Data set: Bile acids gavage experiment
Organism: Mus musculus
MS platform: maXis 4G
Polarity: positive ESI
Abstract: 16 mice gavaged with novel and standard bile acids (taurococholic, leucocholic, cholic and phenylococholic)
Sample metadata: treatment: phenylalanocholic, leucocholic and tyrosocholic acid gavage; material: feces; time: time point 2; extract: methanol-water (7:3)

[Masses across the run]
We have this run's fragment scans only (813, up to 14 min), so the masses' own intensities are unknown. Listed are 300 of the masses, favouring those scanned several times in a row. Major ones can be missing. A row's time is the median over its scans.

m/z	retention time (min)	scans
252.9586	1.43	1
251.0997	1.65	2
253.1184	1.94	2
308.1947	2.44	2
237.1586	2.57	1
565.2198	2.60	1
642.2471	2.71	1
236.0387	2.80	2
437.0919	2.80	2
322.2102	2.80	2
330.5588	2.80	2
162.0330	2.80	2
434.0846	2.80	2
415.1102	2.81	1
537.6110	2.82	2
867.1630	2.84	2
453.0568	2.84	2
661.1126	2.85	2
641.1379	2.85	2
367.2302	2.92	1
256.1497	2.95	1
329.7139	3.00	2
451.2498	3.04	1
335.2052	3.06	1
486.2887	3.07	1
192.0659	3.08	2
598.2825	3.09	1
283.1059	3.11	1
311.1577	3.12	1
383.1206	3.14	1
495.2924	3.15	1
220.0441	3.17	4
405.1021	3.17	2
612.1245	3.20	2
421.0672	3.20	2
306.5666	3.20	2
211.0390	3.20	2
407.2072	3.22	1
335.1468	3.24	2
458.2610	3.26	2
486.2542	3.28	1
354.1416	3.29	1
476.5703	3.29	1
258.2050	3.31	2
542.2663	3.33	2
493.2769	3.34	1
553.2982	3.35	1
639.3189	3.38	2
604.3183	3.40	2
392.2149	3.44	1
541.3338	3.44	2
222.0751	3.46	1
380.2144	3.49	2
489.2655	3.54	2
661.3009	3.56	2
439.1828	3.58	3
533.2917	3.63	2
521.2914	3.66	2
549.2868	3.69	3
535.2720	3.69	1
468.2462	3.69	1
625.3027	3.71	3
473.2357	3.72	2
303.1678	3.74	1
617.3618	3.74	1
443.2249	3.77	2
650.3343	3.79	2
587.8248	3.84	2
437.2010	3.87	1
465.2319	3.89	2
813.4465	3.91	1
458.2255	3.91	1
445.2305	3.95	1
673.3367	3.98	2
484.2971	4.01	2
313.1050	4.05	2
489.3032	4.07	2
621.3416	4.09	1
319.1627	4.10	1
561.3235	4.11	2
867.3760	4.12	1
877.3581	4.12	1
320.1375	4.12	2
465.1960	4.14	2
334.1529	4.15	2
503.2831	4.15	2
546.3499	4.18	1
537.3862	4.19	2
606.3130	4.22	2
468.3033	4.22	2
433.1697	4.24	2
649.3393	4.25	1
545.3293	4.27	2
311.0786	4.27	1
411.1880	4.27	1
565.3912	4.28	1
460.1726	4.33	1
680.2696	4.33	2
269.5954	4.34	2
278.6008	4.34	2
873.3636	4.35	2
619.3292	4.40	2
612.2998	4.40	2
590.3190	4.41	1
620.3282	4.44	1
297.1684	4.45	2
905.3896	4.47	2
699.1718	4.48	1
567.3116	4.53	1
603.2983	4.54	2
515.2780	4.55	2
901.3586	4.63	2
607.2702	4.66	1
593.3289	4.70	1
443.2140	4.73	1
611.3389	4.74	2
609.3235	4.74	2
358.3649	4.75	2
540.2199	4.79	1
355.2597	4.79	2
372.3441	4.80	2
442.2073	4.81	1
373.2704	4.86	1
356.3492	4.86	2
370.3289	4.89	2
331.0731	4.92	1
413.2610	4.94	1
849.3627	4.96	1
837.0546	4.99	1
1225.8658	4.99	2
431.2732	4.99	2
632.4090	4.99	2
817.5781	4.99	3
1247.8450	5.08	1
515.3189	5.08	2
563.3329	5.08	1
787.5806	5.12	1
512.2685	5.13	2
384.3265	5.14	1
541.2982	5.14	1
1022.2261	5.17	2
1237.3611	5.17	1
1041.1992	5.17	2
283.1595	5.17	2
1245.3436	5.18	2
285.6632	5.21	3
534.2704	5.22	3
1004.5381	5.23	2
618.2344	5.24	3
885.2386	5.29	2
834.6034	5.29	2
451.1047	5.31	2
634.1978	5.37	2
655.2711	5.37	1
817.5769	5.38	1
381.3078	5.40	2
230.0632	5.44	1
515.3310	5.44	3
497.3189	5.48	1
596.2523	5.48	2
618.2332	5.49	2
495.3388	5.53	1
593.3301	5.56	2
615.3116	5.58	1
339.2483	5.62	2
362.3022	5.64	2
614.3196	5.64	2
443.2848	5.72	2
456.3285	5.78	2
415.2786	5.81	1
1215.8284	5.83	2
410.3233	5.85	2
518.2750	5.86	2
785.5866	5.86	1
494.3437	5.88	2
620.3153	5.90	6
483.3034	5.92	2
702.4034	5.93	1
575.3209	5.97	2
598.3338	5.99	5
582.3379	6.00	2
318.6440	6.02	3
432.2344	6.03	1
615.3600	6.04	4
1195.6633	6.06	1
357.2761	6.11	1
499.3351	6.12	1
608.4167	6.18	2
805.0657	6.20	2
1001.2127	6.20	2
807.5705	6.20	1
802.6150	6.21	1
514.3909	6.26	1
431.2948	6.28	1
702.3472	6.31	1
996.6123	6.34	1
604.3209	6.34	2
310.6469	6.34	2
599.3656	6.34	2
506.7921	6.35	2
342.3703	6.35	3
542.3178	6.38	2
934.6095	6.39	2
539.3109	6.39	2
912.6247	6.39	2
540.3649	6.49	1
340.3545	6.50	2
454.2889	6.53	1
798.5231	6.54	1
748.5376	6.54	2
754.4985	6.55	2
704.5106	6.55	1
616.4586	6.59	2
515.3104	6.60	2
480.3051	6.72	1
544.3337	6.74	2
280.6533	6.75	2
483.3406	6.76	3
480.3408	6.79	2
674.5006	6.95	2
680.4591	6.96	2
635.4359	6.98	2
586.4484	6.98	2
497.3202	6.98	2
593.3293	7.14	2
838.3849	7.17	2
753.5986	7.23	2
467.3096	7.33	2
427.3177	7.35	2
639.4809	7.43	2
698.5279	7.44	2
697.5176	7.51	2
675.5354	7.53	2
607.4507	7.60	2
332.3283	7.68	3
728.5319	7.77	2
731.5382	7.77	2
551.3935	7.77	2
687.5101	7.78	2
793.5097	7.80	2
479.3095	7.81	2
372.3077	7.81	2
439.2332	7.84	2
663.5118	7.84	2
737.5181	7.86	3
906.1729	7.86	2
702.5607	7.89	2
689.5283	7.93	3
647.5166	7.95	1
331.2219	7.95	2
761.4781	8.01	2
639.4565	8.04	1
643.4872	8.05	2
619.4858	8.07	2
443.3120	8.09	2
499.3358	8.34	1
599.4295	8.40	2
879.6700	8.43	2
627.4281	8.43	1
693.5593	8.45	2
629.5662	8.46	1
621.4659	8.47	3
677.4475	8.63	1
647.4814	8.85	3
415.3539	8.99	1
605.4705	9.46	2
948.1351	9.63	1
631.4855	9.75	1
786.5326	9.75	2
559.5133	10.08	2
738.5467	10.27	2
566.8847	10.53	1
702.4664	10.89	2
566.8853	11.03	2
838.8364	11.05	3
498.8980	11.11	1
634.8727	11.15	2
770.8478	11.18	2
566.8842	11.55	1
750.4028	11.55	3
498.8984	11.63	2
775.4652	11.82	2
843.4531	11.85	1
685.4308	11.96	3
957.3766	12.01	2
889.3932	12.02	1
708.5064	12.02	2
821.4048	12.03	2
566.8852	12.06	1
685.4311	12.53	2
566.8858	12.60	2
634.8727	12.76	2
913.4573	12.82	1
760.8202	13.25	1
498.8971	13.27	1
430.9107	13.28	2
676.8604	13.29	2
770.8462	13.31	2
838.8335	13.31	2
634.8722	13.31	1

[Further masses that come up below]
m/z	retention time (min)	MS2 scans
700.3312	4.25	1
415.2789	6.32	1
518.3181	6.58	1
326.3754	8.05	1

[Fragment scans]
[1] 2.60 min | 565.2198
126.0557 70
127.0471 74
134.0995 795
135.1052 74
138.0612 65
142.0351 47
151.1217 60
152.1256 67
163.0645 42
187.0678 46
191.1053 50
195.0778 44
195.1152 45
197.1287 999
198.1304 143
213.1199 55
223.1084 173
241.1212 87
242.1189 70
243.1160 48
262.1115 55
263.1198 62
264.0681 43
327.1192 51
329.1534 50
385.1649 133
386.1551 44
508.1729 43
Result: [M+H]+ of C28H29F5N4O3; a weak lead is CNC(Cc1ccccc1)C(=O)N1CCCC1C(=O)NC(Cc1c[nH]c2ccccc12)C(=O)C(F)(F)C(F)(F)F or something close to it. A better scan would help confirm this. (p = 0.64).
Peak assignments: 127.0471 C3H6F3N2+; 152.1256 C7H16F2N+; 191.1053 C10H14F3+; 195.0778 C9H11N2O3+; 195.1152 C7H16FN2O3+; 223.1084 C11H15N2O3+

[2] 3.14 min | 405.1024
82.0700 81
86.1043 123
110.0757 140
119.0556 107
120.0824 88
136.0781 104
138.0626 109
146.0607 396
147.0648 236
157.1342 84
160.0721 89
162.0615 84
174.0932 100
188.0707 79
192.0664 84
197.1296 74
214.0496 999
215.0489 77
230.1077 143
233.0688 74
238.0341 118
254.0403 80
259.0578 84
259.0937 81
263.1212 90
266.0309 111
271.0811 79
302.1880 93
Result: [2M+Na]+ of C10H9NO3; best candidate, uncertain: (2-oxo-2,3-dihydro-1H-indol-3-yl)acetic acid, O=C(O)CC1C(O)=Nc2ccccc21. Another ion of the same compound would help confirm this. (p = 0.68).
Peak assignments: 146.0607 C9H8NO+; 147.0648 C6H11O4+; 188.0707 C11H10NO2+; 192.0664 C10H10NO3+; 214.0496 C12H8NO3+; 233.0688 C13H10N2NaO+; 259.0578 C12H12NaO5+

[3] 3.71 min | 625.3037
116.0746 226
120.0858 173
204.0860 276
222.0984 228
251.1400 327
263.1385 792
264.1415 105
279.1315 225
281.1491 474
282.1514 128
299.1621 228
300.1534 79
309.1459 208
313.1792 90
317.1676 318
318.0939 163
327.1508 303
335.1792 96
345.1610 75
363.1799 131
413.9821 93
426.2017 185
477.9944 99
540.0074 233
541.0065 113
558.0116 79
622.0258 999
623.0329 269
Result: C29H45N4O11+; most likely C29H44N4O11 as [M+H]+. No structure assigned. (p = 0.78).
Peak assignments: 204.0860 C8H14NO5+; 222.0984 C8H16NO6+; 251.1400 C13H19N2O3+; 263.1385 C14H19N2O3+; 279.1315 C9H19N4O6+; 281.1491 C14H21N2O4+; 299.1621 C14H23N2O5+; 309.1459 C15H21N2O5+; 313.1792 C20H25O3+; 345.1610 C10H25N4O9+; 363.1799 C20H27O6+
Ranked candidates for C29H44N4O11 [M+H]+: CC(C)CC(NC(=O)C(CO)NCC(=O)C(O)C(O)C(O)CO)C(=O)NC(Cc1ccccc1)C(=O)N1CCCC1C(=O)O (in silico), p=0.08; CCC(C)C(NC(=O)C(CO)NCC(=O)C(O)C(O)C(O)CO)C(=O)NC(Cc1ccccc1)C(=O)N1CCCC1C(=O)O (in silico), p=0.06; none of these, p=0.86

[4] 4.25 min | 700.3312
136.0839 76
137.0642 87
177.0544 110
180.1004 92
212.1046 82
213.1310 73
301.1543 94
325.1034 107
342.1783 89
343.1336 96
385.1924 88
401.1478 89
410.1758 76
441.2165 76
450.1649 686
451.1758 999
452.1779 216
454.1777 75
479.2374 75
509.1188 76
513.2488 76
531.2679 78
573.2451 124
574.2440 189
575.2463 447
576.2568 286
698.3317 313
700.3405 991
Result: [M+Na]+ of C32H55NO12S; a weak lead is CC(CCC(=O)NCCS(=O)(=O)O)C1CCC2C3C(O)CC4CC(OC5OC(CO)C(O)C(O)C5O)CCC4(C)C3CC(O)C12C or something close to it. Another ion of the same compound would help confirm this. (p = 0.51).
Peak assignments: 137.0642 C5H13O2S+; 177.0544 C10H9O3+; 180.1004 C8H15NNaO2+; 212.1046 C12H15NNaO+; 213.1310 C12H21OS+; 342.1783 C13H28NO9+; 441.2165 C19H37O9S+; 454.1777 C18H32NO10S+; 575.2463 C25H44NaO11S+; 700.3405 C32H55NNaO12S+ (precursor)

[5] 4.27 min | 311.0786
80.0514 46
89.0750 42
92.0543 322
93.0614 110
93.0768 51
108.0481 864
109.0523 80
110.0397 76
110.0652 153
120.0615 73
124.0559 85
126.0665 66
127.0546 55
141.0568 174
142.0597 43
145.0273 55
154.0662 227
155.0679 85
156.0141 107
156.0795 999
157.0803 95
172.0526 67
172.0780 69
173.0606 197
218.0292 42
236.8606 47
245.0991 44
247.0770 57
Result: [M+H]+ of C12H14N4O4S, probably Sulfadimethoxine, COc1cc(NS(=O)(=O)c2ccc(N)cc2)nc(OC)n1. (p = 0.77). Likely class: Benzene and substituted derivatives.
Peak assignments: 108.0481 C3H10NOS+; 126.0665 C5H8N3O+; 127.0546 C10H7+; 141.0568 C10H7N+•; 154.0662 C11H8N+
Ranked candidates for C12H14N4O4S [M+H]+: Sulfadimethoxine, COc1cc(NS(=O)(=O)c2ccc(N)cc2)nc(OC)n1, p=0.77; Sulfadoxine, COc1ncnc(NS(=O)(=O)c2ccc(N)cc2)c1OC, p=0.08; sulphamoprine, COc1cc(OC)nc(NS(=O)(=O)c2ccc(N)cc2)n1, p=0.07; none of these, p=0.08

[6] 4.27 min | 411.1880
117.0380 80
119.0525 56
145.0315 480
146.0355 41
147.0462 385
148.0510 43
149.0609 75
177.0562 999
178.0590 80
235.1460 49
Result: [M+H]+ of C23H26N2O5, probably COc1cc(C=CC(=O)NCCCCNC(=O)C=Cc2ccc(O)cc2)ccc1O. (p = 0.72).
Peak assignments: 149.0609 C9H9O2+; 177.0562 C10H9O3+ feruloyl acylium; 235.1460 C13H19N2O2+ (piece *NCCCCNC(=O)C=Cc1ccc(O)cc1)
Ranked candidates for C23H26N2O5 [M+H]+: COc1cc(C=CC(=O)NCCCCNC(=O)C=Cc2ccc(O)cc2)ccc1O, p=0.72; Coumaroyl feruloylputrescine, COc1cc(C=CC(=O)N(CCCCN)C(=O)C=Cc2ccc(O)cc2)ccc1O, p=0.04; none of these, p=0.24

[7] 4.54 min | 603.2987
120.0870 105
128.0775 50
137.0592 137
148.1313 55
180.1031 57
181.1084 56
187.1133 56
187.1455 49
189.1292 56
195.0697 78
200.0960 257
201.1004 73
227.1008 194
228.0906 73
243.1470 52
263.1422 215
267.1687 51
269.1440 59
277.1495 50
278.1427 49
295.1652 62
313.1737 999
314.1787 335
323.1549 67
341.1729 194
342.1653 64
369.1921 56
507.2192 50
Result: C30H43N4O9+; most likely C30H42N4O9 as [M+H]+. No structure assigned. A better scan would help confirm this. (p = 0.87).
Peak assignments: 137.0592 C8H9O2+; 180.1031 C10H14NO2+; 187.1133 C13H15O+; 187.1455 C9H19N2O2+; 200.0960 C12H12N2O+•; 269.1440 C8H21N4O6+; 277.1495 C10H21N4O5+; 295.1652 C15H23N2O4+; 342.1653 C15H24N3O6+

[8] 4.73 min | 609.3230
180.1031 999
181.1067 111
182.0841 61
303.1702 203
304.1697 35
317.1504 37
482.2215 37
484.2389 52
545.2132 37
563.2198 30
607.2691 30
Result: C33H45N4O7+; most likely C33H44N4O7 as [M+H]+. No structure assigned. (p = 0.84). Likely class: Tetrapyrroles and derivatives.
Peak assignments: 180.1031 C10H14NO2+; 303.1702 C17H23N2O3+

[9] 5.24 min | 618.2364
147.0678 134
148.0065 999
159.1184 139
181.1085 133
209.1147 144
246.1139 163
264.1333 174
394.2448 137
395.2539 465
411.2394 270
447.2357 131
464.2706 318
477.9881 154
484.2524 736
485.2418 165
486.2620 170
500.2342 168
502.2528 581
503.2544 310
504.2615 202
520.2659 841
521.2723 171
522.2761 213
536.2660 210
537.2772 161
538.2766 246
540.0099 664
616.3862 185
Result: C26H45NNaO10S2+; most likely C26H45NO10S2 as [M+Na]+. No structure assigned. (p = 0.93). Likely class: Steroids and steroid derivatives.
Peak assignments: 147.0678 C9H9NO+•; 148.0065 C4H6NO3S+; 181.1085 C7H17O5+; 209.1147 C10H18NaO3+; 464.2706 C22H42NO7S+; 521.2723 C26H42NaO9+ loss of H3NOS2; 522.2761 C24H44NO9S+ loss of C2HNaOS; 536.2660 C26H43NNaO7S+ loss of H2O3S; 537.2772 C25H45O10S+ loss of CNNaS; 538.2766 C26H43NaO10+•
Ranked candidates for C26H45NO10S2 [M+Na]+: 3-Sulfocholyltaurine, CC(CCC(=O)NCCS(=O)(=O)O)C1CCC2C3C(O)CC4CC(OS(=O)(=O)O)CCC4(C)C3CC(O)C12C, p=0.09; CC(CCC(=O)NCCS(=O)(=O)O)C1CCC2C3C(OS(=O)(=O)O)CC4CC(O)CCC4(C)C3CC(O)C12C, p=0.05; CC(CCC(=O)NCCS(=O)(=O)O)C1CCC2(OS(=O)(=O)O)C3C(O)CC4CC(O)CCC4(C)C3CCC12C (in silico), p=0.04; CC(CCC(=O)NCCS(=O)(=O)O)C1CCC2C3C(OS(=O)(=O)O)C(O)C4CC(O)CCC4(C)C3CCC12C, p=0.04; none of these, p=0.78

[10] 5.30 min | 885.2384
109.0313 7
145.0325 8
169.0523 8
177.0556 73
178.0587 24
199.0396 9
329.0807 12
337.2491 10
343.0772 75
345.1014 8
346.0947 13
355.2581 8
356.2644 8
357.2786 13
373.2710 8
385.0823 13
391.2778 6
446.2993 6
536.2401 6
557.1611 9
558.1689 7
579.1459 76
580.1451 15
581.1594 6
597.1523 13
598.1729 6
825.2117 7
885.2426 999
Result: COc1cc(C=CC(=O)OCC2OC(COC(C)=O)(OC3OC(COC(C)=O)C(OC(C)=O)C(O)C3OC(C)=O)C(OC(=O)C=Cc3ccc(O)c(OC)c3)C2O)ccc1O or a close isomer (C40H46O21, [M+Na]+). (p = 0.91). Likely class: Carboxylic acids and derivatives.
Peak assignments: 177.0556 C10H9O3+; 199.0396 C12H7O3+; 337.2491 C22H34NaO+; 345.1014 C11H21O12+; 346.0947 C23H15NaO2+•; 579.1459 C28H28NaO12+; 885.2426 C40H46NaO21+ (precursor)
Ranked candidates for C40H46O21 [M+Na]+: COc1cc(C=CC(=O)OCC2OC(COC(C)=O)(OC3OC(COC(C)=O)C(OC(C)=O)C(O)C3OC(C)=O)C(OC(=O)C=Cc3ccc(O)c(OC)c3)C2O)ccc1O, p=0.16; COc1cc(C=CC(=O)OCC2OC(COC(C)=O)(OC3OC(COC(C)=O)C(O)C(OC(C)=O)C3OC(C)=O)C(OC(=O)C=Cc3ccc(O)c(OC)c3)C2O)ccc1O, p=0.10; COc1cc(C=CC(=O)OCC2OC(COC(C)=O)(OC3OC(COC(C)=O)C(OC(C)=O)C(OC(C)=O)C3O)C(OC(=O)C=Cc3ccc(O)c(OC)c3)C2O)ccc1O, p=0.06; COc1cc(C=CC(=O)OCC2OC(CO)(OC3OC(COC(C)=O)C(OC(C)=O)C(O)C3OC(C)=O)C(OC(=O)C=Cc3ccc(OC(C)=O)c(OC)c3)C2O)ccc1O (in silico), p=0.04; none of these, p=0.64

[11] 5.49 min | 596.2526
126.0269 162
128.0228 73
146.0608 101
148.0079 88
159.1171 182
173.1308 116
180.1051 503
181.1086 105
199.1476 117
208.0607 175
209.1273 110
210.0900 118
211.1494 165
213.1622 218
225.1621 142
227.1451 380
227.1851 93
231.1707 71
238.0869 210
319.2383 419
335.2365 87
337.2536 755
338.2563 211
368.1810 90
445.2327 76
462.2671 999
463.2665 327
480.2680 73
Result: [M+H]+ of C26H45NO10S2; a weak lead is 3-Sulfocholyltaurine, CC(CCC(=O)NCCS(=O)(=O)O)C1CCC2C3C(O)CC4CC(OS(=O)(=O)O)CCC4(C)C3CC(O)C12C or something close to it. (p = 0.52).
Peak assignments: 146.0608 C9H8NO+; 159.1171 C12H15+; 180.1051 C7H18NO2S+; 199.1476 C15H19+; 208.0607 C10H10NO4+; 210.0900 C11H14O4+•; 211.1494 C16H19+; 238.0869 C15H12NO2+; 335.2365 C24H31O+; 337.2536 C24H33O+; 462.2671 C22H40NO9+
Ranked candidates for C26H45NO10S2 [M+H]+: 3-Sulfocholyltaurine, CC(CCC(=O)NCCS(=O)(=O)O)C1CCC2C3C(O)CC4CC(OS(=O)(=O)O)CCC4(C)C3CC(O)C12C, p=0.40; CC(CCC(=O)NCCS(=O)(=O)O)C1CCC2C3C(OS(=O)(=O)O)CC4CC(O)CCC4(C)C3CC(O)C12C, p=0.13; CC(CCC(=O)NCCS(=O)(=O)O)C1CCC2C3C(OS(=O)(=O)O)C(O)C4CC(O)CCC4(C)C3CCC12C, p=0.06; none of these, p=0.41

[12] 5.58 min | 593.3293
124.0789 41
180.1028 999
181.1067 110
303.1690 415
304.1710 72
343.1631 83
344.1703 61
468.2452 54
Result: [M+H]+ of C33H44N4O6; best candidate, uncertain: Urobilinogen, CCC1=C(C)C(Cc2[nH]c(Cc3[nH]c(CC4NC(=O)C(C)=C4CC)c(C)c3CCC(=O)O)c(CCC(=O)O)c2C)NC1=O. (p = 0.65).
Peak assignments: 180.1028 C10H14NO2+
Ranked candidates for C33H44N4O6 [M+H]+: Urobilinogen, CCC1=C(C)C(Cc2[nH]c(Cc3[nH]c(CC4NC(=O)C(C)=C4CC)c(C)c3CCC(=O)O)c(CCC(=O)O)c2C)NC1=O, p=0.65; CCC1=C(C)C(Cc2[nH]c(Cc3[nH]c(CC4NC(=O)C(CC)=C4C)c(C)c3CCC(=O)O)c(CCC(=O)O)c2C)NC1=O, p=0.06; none of these, p=0.29

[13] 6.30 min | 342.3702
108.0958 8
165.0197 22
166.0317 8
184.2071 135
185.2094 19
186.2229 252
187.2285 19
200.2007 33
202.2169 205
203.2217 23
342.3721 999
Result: C22H48NO+; most likely C22H48NO as [M]+. No structure assigned. (p = 0.92).
Peak assignments: 184.2071 C12H26N+; 186.2229 C12H28N+; 200.2007 C12H26NO+; 202.2169 C12H28NO+; 342.3721 C22H48NO+ (precursor)
Ranked candidates for C22H48NO [M]+: CCCCCCCCCC[N+](C)(C)CCCCCCCCCCO (in silico), p=0.21; none of these, p=0.79

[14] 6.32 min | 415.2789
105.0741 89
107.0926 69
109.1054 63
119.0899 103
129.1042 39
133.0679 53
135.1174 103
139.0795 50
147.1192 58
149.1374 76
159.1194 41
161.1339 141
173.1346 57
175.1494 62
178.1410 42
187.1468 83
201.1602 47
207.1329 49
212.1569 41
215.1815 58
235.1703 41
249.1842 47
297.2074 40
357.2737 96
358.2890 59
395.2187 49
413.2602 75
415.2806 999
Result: [M+Na]+ of C24H40O4; a weak lead is ChenoDeoxyCholic acid, CC(CCC(=O)O)C1CCC2C3C(O)CC4CC(O)CCC4(C)C3CCC12C or something close to it.

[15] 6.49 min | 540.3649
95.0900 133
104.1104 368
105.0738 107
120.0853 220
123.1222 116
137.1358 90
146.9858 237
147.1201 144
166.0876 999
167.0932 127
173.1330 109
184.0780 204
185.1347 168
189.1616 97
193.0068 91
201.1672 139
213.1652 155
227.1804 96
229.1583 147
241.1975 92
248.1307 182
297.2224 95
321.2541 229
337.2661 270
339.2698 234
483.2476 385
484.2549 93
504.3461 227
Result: Likely Phe-DCA, CC(CCC(=O)NC(Cc1ccccc1)C(=O)O)C1CCC2C3CCC4CC(O)CCC4(C)C3CC(O)C12C or a close isomer (C33H49NO5, [M+H]+). Much of the strong signal is not assigned to this ion.

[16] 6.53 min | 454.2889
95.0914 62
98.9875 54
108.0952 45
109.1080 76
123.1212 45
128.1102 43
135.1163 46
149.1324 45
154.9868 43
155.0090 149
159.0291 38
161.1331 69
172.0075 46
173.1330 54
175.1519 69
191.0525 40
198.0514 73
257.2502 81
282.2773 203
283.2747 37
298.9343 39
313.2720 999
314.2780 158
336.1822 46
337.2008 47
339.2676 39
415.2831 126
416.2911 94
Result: LPE 16:0, C21H44NO7P, [M+H]+; lysophosphatidylethanolamine by its class-specific fragments. The spectrum gives chain length, not branching or attachment site.
Peak assignments: 135.1163 C10H15+; 149.1324 C11H17+; 161.1331 C12H17+; 173.1330 C13H17+; 198.0514 C5H13NO5P+; 313.2720 C19H37O3+; 415.2831 C19H44O7P+ loss of C2HN

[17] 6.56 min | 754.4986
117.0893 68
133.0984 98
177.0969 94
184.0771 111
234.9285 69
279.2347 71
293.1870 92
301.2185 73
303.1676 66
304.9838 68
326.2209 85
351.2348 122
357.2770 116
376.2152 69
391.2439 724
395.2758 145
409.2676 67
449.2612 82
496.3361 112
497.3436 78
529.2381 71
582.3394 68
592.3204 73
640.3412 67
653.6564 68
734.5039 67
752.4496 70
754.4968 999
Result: A weak lead: PS 35:3, C41H74NO10P, [M+H-H2O]+. (p = 0.65).
Peak assignments: 184.0771 C12H10NO+; 293.1870 C14H30O4P+; 301.2185 C20H29O2+; 351.2348 C24H31O2+; 357.2770 C24H37O2+; 376.2152 C21H30NO5+; 391.2439 C30H31+; 395.2758 C30H35+; 497.3436 C28H50O5P+; 754.4968 C41H73NO9P+ (precursor)

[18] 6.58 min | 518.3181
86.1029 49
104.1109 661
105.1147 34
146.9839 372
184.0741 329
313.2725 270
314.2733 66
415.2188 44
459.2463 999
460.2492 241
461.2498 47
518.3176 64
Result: [M+Na]+ of LPC 16:0, C24H50NO7P. (p = 0.95).
Peak assignments: 146.9839 C4H4O4P+; 313.2725 C19H37O3+; 459.2463 C21H41NaO7P+ loss of C3H9N; 518.3176 C24H50NNaO7P+ (precursor)

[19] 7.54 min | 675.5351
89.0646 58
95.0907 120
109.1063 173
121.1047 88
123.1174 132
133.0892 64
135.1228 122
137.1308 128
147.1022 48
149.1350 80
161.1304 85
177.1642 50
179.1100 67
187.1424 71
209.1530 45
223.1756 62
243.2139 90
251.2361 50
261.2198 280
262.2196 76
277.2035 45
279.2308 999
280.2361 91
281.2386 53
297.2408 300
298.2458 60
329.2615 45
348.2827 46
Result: A weak lead: SM 32:1;O2, C37H75N2O6P, [M+H]+. A better scan would help confirm this. (p = 0.64).
Peak assignments: 123.1174 C9H15+; 147.1022 C7H15O3+; 177.1642 C13H21+; 209.1530 C13H21O2+; 251.2361 C17H31O+; 279.2308 C18H31O2+; 297.2408 C18H33O3+

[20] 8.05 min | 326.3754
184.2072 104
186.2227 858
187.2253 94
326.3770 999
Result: Didecyl-dimethylammonium, CCCCCCCCCC[N+](C)(C)CCCCCCCCCC or a close isomer (C22H48N, [M]+). (p = 0.96).
Peak assignments: 184.2072 C12H26N+; 186.2227 C12H28N+; 326.3770 C22H48N+ (precursor)

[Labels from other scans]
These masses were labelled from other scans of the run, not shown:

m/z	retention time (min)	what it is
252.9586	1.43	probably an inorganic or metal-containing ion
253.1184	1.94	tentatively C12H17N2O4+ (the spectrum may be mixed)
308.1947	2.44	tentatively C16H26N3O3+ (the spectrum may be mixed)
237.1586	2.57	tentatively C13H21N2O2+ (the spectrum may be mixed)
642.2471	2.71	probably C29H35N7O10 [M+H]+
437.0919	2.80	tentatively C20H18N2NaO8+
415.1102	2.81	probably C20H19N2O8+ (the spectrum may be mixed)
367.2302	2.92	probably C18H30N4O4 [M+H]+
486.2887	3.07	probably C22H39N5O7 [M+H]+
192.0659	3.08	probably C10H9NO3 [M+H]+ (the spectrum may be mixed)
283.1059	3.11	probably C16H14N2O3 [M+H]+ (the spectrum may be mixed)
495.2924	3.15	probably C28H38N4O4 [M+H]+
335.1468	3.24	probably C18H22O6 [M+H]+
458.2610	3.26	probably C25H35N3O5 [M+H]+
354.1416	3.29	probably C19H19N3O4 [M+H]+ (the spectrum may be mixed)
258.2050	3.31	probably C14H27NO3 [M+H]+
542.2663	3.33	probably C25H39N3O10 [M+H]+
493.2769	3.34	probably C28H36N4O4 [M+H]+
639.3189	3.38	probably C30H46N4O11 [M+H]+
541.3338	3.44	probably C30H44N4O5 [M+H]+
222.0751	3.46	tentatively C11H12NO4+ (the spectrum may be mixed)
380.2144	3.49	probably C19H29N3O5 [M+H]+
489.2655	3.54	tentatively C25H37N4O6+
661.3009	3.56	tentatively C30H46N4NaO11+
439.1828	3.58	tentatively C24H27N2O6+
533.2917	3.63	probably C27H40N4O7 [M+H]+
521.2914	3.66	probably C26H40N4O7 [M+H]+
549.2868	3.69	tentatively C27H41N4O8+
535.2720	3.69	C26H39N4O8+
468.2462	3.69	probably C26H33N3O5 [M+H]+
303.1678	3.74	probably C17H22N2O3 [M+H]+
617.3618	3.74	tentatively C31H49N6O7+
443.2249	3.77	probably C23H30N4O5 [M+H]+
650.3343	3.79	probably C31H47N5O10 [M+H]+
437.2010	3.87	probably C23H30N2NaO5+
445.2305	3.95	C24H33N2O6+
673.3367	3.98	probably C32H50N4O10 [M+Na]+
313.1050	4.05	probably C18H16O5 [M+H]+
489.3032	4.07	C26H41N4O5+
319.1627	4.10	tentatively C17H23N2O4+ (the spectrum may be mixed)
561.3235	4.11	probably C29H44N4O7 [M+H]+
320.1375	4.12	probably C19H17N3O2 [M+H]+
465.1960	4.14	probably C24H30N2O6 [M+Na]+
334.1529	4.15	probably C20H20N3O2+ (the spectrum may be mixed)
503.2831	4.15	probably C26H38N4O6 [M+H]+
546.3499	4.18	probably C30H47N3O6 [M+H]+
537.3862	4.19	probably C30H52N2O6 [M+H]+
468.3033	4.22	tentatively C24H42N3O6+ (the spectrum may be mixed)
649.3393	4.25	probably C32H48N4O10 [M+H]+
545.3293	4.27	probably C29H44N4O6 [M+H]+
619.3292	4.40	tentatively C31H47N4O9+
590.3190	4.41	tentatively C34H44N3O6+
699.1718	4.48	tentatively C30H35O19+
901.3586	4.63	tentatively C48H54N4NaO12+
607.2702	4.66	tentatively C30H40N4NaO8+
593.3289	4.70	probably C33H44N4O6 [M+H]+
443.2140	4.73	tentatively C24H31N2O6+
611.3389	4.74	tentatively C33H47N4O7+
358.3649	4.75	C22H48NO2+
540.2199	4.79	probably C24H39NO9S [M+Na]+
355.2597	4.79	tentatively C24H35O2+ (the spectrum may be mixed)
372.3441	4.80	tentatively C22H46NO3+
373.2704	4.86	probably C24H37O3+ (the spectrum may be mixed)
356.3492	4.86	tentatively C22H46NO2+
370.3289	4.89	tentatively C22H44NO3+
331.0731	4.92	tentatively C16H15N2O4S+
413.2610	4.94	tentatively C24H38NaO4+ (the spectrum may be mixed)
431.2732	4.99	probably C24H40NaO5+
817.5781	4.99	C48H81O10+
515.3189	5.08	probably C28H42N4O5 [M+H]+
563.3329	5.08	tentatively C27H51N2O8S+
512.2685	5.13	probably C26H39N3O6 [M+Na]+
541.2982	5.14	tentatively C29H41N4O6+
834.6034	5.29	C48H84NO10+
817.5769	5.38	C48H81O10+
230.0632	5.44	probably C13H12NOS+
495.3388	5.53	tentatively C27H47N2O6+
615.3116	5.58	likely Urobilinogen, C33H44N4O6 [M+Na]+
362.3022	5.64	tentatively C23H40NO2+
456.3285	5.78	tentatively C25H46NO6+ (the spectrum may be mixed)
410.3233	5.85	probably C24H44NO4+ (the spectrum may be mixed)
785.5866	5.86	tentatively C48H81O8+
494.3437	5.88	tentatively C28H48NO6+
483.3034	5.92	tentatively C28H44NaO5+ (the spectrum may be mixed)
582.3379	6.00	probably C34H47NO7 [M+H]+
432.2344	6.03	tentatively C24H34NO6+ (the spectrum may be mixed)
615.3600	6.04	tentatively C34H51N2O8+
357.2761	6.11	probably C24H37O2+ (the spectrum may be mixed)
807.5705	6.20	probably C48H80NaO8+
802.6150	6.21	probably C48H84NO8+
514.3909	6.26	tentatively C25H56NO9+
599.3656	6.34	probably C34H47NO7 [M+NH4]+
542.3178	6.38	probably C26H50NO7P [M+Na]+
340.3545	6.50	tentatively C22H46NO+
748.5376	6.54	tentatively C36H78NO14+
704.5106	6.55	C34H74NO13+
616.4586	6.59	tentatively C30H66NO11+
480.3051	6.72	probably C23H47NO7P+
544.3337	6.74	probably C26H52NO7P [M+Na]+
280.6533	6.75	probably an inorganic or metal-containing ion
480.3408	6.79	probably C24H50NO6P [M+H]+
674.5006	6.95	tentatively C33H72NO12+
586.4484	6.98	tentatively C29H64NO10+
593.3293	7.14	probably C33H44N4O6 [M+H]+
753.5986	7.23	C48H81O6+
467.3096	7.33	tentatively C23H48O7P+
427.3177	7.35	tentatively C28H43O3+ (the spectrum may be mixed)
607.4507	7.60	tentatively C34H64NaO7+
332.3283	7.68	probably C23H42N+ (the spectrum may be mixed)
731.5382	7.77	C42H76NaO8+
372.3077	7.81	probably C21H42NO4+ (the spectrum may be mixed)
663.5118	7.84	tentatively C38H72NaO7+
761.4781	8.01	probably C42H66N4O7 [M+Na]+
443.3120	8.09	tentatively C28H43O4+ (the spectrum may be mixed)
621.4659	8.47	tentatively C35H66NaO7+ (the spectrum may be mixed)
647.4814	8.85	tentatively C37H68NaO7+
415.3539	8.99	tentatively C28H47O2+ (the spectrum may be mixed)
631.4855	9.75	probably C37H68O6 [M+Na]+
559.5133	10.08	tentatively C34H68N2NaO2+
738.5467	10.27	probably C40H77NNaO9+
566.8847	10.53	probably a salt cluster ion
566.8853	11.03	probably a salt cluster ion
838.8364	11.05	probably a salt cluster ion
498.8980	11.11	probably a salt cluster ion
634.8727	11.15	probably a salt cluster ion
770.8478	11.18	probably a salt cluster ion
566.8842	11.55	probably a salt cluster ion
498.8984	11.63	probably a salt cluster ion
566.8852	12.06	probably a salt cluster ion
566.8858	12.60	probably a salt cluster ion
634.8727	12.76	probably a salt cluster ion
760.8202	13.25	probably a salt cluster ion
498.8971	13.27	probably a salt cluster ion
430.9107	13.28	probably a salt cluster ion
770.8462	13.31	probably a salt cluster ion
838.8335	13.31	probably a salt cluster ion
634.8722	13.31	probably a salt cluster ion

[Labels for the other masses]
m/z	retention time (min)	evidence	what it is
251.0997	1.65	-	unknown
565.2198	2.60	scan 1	tentatively CNC(Cc1ccccc1)C(=O)N1CCCC1C(=O)NC(Cc1c[nH]c2ccccc12)C(=O)C(F)(F)C(F)(F)F or an isomer, C28H29F5N4O3 [M+H]+
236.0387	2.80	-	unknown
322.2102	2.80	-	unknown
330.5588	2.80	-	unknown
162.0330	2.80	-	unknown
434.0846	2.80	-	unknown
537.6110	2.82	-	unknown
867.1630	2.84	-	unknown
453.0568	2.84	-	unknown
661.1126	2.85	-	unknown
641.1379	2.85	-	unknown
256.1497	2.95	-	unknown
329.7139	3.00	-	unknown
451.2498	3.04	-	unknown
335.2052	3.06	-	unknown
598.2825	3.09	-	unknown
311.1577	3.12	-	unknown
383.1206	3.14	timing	probably [2M+H]+ of the molecule that gives 405.1021 (tentatively (2-oxo-2,3-dihydro-1H-indol-3-yl)acetic acid)
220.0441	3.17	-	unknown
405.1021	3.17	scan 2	tentatively (2-oxo-2,3-dihydro-1H-indol-3-yl)acetic acid, C10H9NO3 [2M+Na]+
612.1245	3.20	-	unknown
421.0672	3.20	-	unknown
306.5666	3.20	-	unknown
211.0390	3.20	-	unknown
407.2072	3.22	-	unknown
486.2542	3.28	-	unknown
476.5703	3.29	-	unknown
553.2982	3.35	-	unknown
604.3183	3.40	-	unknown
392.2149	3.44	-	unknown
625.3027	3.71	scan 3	probably C29H44N4O11 [M+H]+
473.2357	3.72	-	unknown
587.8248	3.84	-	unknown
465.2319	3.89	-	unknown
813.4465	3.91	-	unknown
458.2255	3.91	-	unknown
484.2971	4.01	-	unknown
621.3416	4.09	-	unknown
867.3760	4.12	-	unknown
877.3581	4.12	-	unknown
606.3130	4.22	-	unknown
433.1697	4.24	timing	probably [M+Na]+ of the molecule that gives 411.1880 (C23H26N2O5)
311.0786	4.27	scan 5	likely Sulfadimethoxine, C12H14N4O4S [M+H]+, often an added standard
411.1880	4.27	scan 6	likely COc1cc(C=CC(=O)NCCCCNC(=O)C=Cc2ccc(O)cc2)ccc1O, C23H26N2O5 [M+H]+
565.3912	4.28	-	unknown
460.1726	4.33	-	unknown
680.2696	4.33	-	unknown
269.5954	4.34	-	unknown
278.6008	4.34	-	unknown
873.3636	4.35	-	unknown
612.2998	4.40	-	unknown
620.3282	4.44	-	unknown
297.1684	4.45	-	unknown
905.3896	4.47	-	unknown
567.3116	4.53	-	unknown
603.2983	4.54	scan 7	probably C30H42N4O9 [M+H]+
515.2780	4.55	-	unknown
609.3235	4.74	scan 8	probably C33H44N4O7 [M+H]+
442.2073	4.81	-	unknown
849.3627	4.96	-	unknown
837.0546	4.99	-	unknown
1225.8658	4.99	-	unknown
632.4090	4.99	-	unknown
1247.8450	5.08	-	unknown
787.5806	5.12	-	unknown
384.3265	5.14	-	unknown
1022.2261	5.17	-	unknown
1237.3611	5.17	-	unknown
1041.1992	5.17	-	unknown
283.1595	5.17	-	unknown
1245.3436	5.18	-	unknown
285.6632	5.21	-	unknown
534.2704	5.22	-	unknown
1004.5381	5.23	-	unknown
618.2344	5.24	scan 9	probably C26H45NO10S2 [M+Na]+
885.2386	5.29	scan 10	COc1cc(C=CC(=O)OCC2OC(COC(C)=O)(OC3OC(COC(C)=O)C(OC(C)=O)C(O)C3OC(C)=O)C(OC(=O)C=Cc3ccc(O)c(OC)c3)C2O)ccc1O or an isomer, C40H46O21 [M+Na]+
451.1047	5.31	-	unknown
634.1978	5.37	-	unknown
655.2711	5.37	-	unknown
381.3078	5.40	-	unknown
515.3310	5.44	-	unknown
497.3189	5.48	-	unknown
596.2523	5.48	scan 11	tentatively 3-Sulfocholyltaurine or an isomer, C26H45NO10S2 [M+H]+
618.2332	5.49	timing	probably [M+Na]+ of the molecule that gives 596.2523 (tentatively 3-Sulfocholyltaurine or an isomer)
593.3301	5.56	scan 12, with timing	probably [M+H]+ of the molecule that gives 615.3116 (likely Urobilinogen)
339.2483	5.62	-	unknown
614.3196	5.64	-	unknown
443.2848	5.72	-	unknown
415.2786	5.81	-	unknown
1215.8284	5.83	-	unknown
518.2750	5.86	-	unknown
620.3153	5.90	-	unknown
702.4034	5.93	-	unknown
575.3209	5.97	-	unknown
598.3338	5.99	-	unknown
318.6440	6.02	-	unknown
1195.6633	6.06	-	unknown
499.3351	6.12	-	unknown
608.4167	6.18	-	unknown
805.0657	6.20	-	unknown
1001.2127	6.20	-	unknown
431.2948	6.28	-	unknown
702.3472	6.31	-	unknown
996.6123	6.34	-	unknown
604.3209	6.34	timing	probably [M+Na]+ of the molecule that gives 599.3656 (C34H47NO7)
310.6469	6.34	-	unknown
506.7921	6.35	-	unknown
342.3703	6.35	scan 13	probably C22H48NO [M]+
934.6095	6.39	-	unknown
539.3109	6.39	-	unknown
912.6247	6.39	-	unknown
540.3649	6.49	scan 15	likely Phe-DCA or an isomer, C33H49NO5 [M+H]+ (the spectrum may be mixed)
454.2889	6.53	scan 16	LPE 16:0, C21H44NO7P [M+H]+
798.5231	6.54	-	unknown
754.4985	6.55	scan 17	tentatively PS 35:3, C41H74NO10P [M+H-H2O]+
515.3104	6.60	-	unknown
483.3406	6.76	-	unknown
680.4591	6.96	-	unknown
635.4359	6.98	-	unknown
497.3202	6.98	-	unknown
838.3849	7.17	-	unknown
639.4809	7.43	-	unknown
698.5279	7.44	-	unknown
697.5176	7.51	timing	probably [M+Na]+ of the molecule that gives 675.5354 (tentatively SM 32:1;O2)
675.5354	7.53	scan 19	tentatively SM 32:1;O2, C37H75N2O6P [M+H]+
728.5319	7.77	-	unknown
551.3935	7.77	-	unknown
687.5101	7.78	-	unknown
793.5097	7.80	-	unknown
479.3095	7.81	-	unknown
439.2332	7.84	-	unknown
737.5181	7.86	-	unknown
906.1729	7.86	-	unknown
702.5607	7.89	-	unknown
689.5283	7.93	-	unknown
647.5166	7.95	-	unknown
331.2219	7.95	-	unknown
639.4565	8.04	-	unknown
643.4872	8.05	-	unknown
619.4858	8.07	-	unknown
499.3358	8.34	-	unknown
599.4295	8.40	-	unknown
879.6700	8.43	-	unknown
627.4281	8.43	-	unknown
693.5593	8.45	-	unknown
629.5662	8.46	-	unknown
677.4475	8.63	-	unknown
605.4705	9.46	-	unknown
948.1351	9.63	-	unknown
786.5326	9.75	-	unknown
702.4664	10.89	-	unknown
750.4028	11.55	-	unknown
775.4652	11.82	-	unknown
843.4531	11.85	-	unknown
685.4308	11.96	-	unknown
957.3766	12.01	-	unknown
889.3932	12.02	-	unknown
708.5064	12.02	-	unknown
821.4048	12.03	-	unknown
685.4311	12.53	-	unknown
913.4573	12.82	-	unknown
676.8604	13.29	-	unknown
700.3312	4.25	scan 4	tentatively CC(CCC(=O)NCCS(=O)(=O)O)C1CCC2C3C(O)CC4CC(OC5OC(CO)C(O)C(O)C5O)CCC4(C)C3CC(O)C12C or an isomer, C32H55NO12S [M+Na]+
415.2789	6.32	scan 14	tentatively ChenoDeoxyCholic acid or an isomer, C24H40O4 [M+Na]+
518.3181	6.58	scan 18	LPC 16:0, C24H50NO7P [M+Na]+
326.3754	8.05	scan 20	Didecyl-dimethylammonium or an isomer, C22H48N [M]+, usually a lab contaminant

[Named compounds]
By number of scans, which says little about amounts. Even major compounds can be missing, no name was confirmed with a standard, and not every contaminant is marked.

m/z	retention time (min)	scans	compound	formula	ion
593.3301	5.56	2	likely Urobilinogen	C33H44N4O6	probably [M+H]+
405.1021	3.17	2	tentatively (2-oxo-2,3-dihydro-1H-indol-3-yl)acetic acid	C10H9NO3	[2M+Na]+
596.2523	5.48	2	tentatively 3-Sulfocholyltaurine or an isomer	C26H45NO10S2	[M+H]+
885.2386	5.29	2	COc1cc(C=CC(=O)OCC2OC(COC(C)=O)(OC3OC(COC(C)=O)C(OC(C)=O)C(O)C3OC(C)=O)C(OC(=O)C=Cc3ccc(O)c(OC)c3)C2O)ccc1O or an isomer	C40H46O21	[M+Na]+
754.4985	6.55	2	tentatively PS 35:3	C41H74NO10P	[M+H-H2O]+
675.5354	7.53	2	tentatively SM 32:1;O2	C37H75N2O6P	[M+H]+
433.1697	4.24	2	likely COc1cc(C=CC(=O)NCCCCNC(=O)C=Cc2ccc(O)cc2)ccc1O	C23H26N2O5	probably [M+Na]+
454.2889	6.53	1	LPE 16:0	C21H44NO7P	[M+H]+
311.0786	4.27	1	likely Sulfadimethoxine, often an added standard	C12H14N4O4S	[M+H]+
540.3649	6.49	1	likely Phe-DCA or an isomer (the spectrum may be mixed)	C33H49NO5	[M+H]+
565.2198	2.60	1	tentatively CNC(Cc1ccccc1)C(=O)N1CCCC1C(=O)NC(Cc1c[nH]c2ccccc12)C(=O)C(F)(F)C(F)(F)F or an isomer	C28H29F5N4O3	[M+H]+
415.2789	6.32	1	tentatively ChenoDeoxyCholic acid or an isomer	C24H40O4	[M+Na]+
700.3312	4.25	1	tentatively CC(CCC(=O)NCCS(=O)(=O)O)C1CCC2C3C(O)CC4CC(OC5OC(CO)C(O)C(O)C5O)CCC4(C)C3CC(O)C12C or an isomer	C32H55NO12S	[M+Na]+
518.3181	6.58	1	LPC 16:0	C24H50NO7P	[M+Na]+
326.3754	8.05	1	Didecyl-dimethylammonium or an isomer, usually a lab contaminant	C22H48N	[M]+